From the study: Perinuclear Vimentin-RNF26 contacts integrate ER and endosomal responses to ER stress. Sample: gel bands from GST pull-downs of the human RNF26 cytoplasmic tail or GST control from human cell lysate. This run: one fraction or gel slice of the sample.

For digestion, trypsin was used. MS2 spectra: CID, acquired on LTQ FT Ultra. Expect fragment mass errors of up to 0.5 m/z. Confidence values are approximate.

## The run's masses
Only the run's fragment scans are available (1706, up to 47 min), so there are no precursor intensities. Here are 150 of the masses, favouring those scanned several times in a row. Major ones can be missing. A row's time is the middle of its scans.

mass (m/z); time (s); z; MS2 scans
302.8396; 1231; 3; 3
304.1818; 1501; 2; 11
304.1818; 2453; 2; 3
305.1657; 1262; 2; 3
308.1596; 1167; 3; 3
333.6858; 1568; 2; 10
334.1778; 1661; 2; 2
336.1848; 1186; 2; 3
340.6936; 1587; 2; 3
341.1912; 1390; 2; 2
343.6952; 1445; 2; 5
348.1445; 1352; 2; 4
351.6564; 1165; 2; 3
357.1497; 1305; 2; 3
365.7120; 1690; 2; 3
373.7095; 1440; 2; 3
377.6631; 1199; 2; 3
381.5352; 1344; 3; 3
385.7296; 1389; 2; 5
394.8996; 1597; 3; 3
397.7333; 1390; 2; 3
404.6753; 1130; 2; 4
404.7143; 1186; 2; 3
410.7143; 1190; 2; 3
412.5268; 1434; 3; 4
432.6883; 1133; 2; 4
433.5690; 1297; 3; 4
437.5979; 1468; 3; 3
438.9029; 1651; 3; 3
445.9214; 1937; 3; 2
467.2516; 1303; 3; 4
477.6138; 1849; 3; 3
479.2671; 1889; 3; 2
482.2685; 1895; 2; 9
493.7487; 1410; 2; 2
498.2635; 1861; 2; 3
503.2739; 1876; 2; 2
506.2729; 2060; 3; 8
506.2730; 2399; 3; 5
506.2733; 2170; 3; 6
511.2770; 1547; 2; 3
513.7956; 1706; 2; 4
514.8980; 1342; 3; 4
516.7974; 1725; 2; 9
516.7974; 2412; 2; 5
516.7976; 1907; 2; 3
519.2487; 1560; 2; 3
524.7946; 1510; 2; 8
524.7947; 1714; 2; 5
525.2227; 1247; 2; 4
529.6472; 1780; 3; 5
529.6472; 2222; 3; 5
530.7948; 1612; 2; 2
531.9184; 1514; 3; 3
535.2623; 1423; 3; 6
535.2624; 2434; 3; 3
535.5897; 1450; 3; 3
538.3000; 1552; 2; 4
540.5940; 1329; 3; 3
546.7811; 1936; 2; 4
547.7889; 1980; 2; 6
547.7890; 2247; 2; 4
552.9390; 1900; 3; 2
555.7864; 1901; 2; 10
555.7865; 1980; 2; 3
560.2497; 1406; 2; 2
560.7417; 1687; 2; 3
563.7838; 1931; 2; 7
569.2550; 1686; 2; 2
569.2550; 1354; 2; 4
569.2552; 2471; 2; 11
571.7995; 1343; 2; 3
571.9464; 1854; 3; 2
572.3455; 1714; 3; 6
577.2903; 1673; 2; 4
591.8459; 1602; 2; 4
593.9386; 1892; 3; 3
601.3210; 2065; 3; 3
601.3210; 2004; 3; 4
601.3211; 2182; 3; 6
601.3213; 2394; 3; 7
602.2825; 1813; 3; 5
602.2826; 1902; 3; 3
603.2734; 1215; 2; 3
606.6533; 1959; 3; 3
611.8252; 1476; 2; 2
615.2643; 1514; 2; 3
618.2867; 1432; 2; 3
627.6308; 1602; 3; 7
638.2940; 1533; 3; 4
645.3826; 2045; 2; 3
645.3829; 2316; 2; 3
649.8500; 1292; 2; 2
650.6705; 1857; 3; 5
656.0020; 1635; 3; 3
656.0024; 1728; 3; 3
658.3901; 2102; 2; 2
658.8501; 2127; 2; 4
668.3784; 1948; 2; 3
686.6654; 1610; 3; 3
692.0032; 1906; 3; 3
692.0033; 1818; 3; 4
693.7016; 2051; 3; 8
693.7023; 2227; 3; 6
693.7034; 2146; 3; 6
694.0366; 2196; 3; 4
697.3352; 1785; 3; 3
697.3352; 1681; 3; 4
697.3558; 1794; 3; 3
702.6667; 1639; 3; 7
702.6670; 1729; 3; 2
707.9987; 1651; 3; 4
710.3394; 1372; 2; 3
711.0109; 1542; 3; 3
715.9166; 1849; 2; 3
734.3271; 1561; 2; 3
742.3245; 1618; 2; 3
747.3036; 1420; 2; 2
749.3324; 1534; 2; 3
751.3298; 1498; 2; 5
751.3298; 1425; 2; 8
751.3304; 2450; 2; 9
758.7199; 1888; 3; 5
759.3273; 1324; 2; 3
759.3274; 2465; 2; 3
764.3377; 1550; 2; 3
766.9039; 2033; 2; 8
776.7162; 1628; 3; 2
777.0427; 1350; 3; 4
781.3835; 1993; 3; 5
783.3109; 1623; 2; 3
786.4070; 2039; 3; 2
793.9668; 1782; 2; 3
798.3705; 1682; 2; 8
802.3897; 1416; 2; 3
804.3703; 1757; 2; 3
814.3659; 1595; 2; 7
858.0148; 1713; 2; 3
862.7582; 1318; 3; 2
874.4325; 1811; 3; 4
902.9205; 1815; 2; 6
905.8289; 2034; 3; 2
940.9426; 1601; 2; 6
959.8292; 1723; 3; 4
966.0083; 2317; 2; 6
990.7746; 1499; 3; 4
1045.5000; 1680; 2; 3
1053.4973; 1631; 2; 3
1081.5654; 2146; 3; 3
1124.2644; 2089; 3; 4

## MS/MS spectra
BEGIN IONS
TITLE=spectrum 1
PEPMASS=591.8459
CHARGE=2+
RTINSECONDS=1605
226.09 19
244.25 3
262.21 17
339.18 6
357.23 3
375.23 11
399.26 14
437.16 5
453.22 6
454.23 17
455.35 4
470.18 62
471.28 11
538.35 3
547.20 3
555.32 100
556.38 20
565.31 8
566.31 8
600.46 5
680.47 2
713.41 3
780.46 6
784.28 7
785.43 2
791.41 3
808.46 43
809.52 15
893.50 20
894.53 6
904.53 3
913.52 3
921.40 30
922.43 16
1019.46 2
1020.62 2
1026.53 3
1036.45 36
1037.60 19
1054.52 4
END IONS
Peaks accounted for:
- y2 +DK, 262.21
- y3 +I, 375.23
- y5 +PQ, 600.46
- y6 +I, 713.41
- y7 +A, 784.28
- y8 +E, 913.52
- y9 +I, 1026.53
- b3 +RIE, 399.26
- b4 +A, 470.18
- b6 +IP, 680.47
- b7 +Q, 808.46
- b8 +I, 921.40
- b9 +D, 1036.45
- y2-H2O, 244.25
- b4-NH3, 453.22
- b5-H2O, 565.31
- b5-NH3, 566.31
- b7-NH3, 791.41
- b8-NH3, 904.53
- b9-NH3, 1019.46
- a7, 780.46
- a8, 893.50
- b4 M+1, 471.28
- y7 M+1, 785.43
- b7 M+1, 809.52
- b8 M+1, 922.43
- b9 M+1, 1037.60
Suggested sequence: RIEAIPQIDK
Confidence in the match: near certain

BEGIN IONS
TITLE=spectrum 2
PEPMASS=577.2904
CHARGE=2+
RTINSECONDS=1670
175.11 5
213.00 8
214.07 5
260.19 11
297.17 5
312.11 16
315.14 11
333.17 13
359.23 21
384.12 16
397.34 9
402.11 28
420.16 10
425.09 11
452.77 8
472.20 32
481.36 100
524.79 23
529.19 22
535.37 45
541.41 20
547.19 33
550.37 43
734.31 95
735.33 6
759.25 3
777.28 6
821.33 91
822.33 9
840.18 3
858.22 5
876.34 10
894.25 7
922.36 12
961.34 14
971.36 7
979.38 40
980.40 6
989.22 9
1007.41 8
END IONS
Peaks accounted for:
- y2 +LK, 260.19
- y3 +V, 359.23
- y6 +YPD, 734.31
- y7 +S, 821.33
- y8 +T, 922.36
- y9 +G, 979.38
- b2 +SS, 175.11
- b4 +GT, 333.17
- b5 +S, 420.16
- b9, 894.25
- b10 +L, 1007.41
- y8-H2O++, 452.77
- y9-H2O++, 481.36
- y10-H2O++, 524.79
- b4-H2O, 315.14
- b5-H2O, 402.11
- b8-H2O, 777.28
- b9-H2O, 876.34
- y6 M+1, 735.33
- y7 M+1, 822.33
- y9 M+1, 980.40
Suggested sequence: SSGTSYPDVLK
Confidence in the match: near certain

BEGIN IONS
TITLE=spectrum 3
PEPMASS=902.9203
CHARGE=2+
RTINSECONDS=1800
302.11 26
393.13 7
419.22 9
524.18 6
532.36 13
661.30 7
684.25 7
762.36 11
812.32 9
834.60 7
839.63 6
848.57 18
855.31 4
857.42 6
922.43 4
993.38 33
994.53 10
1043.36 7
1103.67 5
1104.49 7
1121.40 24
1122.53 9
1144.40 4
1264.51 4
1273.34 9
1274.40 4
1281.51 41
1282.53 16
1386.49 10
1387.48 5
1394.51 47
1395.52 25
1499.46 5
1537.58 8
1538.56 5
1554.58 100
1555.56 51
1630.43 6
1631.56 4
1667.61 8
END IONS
Peaks accounted for:
- y3 +LMR, 419.22
- y4 +I, 532.36
- y5 +E, 661.30
- y6 +T, 762.36
- y7 +C[+57.0215], 922.43
- y8 +A, 993.38
- y9 +Q, 1121.40
- y10 +C[+57.0215], 1281.51
- y11 +L, 1394.51
- y12 +C[+57.0215], 1554.58
- y13 +L, 1667.61
- y13++, 834.60
- b4, 524.18
- b5 +C[+57.0215], 684.25
- b6 +Q, 812.32
- b8 +AC[+57.0215], 1043.36
- b9 +T, 1144.40
- b10 +E, 1273.34
- b11 +I, 1386.49
- y9-NH3, 1104.49
- y10-NH3, 1264.51
- y12-NH3, 1537.58
- b3-H2O, 393.13
- a7, 855.31
- y8 M+1, 994.53
- y9 M+1, 1122.53
- b10 M+1, 1274.40
- y10 M+1, 1282.53
- b11 M+1, 1387.48
- y11 M+1, 1395.52
- y12-NH3 M+1, 1538.56
- y12 M+1, 1555.56
Suggested sequence: HLC[+57.0215]LC[+57.0215]QAC[+57.0215]TEILMR
Confidence in the match: near certain

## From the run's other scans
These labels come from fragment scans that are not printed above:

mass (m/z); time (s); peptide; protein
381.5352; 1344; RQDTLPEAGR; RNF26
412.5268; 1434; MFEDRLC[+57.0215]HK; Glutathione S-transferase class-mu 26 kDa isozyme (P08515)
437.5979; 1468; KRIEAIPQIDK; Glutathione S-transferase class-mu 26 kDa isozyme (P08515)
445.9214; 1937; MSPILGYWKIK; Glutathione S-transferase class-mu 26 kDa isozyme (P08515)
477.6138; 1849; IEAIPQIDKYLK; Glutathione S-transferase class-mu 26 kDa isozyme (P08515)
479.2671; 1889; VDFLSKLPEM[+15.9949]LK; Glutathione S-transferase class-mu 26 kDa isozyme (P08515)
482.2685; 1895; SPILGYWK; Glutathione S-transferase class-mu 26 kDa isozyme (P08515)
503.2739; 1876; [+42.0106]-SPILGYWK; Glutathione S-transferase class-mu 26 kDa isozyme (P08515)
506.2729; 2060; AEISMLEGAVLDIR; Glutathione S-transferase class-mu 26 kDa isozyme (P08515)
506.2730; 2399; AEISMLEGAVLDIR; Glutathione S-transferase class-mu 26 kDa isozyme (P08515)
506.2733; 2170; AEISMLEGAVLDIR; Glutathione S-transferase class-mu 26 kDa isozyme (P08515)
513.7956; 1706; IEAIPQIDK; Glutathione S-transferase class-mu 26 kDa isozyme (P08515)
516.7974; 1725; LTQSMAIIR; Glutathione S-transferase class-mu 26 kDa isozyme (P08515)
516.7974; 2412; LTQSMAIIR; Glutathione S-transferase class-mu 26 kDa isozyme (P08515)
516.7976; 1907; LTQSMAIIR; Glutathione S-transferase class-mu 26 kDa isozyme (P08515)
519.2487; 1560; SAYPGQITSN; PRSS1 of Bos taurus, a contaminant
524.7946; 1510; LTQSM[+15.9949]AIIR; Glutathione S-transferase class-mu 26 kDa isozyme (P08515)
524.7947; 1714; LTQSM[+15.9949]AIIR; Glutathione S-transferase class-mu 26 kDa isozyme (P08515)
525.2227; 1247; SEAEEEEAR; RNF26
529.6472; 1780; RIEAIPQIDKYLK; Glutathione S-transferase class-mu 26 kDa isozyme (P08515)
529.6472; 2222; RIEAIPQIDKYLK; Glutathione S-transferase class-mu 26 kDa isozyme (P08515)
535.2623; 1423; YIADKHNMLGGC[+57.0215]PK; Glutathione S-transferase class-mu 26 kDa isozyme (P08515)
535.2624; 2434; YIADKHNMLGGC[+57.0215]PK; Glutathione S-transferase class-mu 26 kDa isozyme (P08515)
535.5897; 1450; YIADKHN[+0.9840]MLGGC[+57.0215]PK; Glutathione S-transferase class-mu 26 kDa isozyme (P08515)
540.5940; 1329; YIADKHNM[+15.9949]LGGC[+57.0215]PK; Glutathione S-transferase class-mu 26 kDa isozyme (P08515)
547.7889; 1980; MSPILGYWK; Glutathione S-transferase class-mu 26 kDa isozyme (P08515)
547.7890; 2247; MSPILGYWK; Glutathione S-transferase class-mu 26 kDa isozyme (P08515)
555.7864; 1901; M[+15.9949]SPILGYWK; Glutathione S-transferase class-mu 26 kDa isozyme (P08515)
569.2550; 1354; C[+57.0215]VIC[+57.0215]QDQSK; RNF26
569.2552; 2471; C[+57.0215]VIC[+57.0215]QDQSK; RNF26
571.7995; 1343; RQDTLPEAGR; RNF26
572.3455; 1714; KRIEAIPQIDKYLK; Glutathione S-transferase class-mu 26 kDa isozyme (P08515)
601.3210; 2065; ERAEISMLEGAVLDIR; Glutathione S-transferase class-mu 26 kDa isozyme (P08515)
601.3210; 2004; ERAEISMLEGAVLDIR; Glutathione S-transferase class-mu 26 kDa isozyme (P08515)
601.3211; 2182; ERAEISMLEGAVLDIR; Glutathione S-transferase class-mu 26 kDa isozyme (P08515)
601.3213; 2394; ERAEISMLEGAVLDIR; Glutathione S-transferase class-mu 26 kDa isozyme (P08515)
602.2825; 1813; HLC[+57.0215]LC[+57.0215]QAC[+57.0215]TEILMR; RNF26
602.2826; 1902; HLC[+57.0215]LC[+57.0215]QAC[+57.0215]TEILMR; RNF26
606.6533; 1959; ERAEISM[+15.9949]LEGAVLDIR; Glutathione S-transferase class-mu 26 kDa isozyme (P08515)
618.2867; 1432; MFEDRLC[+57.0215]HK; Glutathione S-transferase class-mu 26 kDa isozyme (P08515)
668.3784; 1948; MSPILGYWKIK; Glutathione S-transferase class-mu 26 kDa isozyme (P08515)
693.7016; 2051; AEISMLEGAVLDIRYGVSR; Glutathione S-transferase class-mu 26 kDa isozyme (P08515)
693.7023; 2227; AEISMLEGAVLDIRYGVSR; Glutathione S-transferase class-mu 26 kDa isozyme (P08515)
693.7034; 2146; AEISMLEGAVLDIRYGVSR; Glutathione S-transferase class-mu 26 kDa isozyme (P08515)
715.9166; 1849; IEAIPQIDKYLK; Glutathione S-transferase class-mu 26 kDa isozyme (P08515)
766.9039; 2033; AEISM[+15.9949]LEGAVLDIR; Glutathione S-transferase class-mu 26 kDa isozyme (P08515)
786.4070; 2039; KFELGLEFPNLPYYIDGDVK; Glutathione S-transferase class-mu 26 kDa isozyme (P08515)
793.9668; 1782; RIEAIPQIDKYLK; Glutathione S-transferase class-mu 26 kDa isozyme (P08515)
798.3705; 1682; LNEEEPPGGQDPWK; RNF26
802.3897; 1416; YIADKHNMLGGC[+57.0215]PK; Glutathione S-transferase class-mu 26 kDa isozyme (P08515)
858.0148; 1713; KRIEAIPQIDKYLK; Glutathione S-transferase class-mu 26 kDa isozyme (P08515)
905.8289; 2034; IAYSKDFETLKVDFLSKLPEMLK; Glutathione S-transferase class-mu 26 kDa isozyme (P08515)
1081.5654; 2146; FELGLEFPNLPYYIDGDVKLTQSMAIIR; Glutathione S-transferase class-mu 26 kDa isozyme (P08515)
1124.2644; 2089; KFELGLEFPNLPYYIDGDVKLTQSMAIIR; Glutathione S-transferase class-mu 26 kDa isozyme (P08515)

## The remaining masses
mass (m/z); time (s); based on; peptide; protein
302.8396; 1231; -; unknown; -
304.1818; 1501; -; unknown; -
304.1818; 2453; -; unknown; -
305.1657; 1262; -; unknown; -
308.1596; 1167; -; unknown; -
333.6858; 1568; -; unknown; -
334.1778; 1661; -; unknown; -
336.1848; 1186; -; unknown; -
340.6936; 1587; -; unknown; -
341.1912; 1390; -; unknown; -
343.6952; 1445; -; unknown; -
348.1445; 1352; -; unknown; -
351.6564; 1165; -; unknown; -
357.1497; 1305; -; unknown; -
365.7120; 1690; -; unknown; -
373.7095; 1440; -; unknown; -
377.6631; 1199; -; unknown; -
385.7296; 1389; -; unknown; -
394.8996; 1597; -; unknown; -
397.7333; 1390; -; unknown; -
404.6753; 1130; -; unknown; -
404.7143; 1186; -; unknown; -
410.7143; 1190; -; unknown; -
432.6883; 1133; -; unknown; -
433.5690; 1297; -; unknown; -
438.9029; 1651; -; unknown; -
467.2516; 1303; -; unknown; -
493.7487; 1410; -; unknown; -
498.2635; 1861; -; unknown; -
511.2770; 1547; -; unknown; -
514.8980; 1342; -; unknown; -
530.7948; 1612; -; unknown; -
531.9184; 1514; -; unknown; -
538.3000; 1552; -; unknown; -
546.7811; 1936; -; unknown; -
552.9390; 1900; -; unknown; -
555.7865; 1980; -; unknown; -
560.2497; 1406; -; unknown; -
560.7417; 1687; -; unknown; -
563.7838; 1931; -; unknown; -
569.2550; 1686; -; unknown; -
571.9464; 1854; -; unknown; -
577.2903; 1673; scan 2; SSGTSYPDVLK; PRSS1 of Bos taurus, a contaminant
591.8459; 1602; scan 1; RIEAIPQIDK; Glutathione S-transferase class-mu 26 kDa isozyme (P08515)
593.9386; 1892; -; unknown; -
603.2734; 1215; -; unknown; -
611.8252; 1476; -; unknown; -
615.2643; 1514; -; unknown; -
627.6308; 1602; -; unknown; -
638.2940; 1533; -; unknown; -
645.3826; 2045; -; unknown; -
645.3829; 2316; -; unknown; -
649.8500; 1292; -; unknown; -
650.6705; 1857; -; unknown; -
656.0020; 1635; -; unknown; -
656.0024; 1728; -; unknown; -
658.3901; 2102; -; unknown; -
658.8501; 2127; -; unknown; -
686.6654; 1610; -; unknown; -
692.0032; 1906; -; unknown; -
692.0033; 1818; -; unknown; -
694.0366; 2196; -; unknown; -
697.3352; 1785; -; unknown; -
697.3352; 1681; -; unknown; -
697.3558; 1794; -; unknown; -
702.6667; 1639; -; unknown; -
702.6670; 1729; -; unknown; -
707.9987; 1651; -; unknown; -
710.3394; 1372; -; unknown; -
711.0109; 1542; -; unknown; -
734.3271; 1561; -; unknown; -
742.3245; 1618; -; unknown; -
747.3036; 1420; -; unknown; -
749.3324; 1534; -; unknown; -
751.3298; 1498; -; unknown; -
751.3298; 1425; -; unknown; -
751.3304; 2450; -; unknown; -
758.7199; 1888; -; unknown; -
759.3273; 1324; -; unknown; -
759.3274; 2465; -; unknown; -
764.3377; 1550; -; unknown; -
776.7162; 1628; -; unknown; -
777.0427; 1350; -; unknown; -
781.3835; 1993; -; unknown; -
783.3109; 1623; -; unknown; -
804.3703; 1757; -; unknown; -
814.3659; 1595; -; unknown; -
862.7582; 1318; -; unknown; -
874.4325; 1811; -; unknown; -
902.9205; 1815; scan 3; HLC[+57.0215]LC[+57.0215]QAC[+57.0215]TEILMR; RNF26
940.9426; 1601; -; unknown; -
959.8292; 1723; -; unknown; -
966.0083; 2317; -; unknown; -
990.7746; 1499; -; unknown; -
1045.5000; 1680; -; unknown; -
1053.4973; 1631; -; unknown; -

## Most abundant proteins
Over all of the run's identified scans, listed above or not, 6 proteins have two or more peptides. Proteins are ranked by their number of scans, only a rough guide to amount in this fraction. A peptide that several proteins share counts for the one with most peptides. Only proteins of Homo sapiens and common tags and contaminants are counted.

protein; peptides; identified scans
Glutathione S-transferase class-mu 26 kDa isozyme (P08515, Schistosoma japonicum); 39; 331
E3 ubiquitin-protein ligase RNF26 (RNF26, Q9BY78); 31; 198
Serine protease 1 (PRSS1, P00760, Bos taurus), a common contaminant; 11; 22
Ubiquitin-ribosomal protein eL40 fusion protein (UBA52, P62987) (or a close relative); 9; 12
Coiled-coil domain-containing protein 50 (CCDC50, Q8IVM0); 2; 2
Sequestosome-1 (SQSTM1, Q13501); 2; 2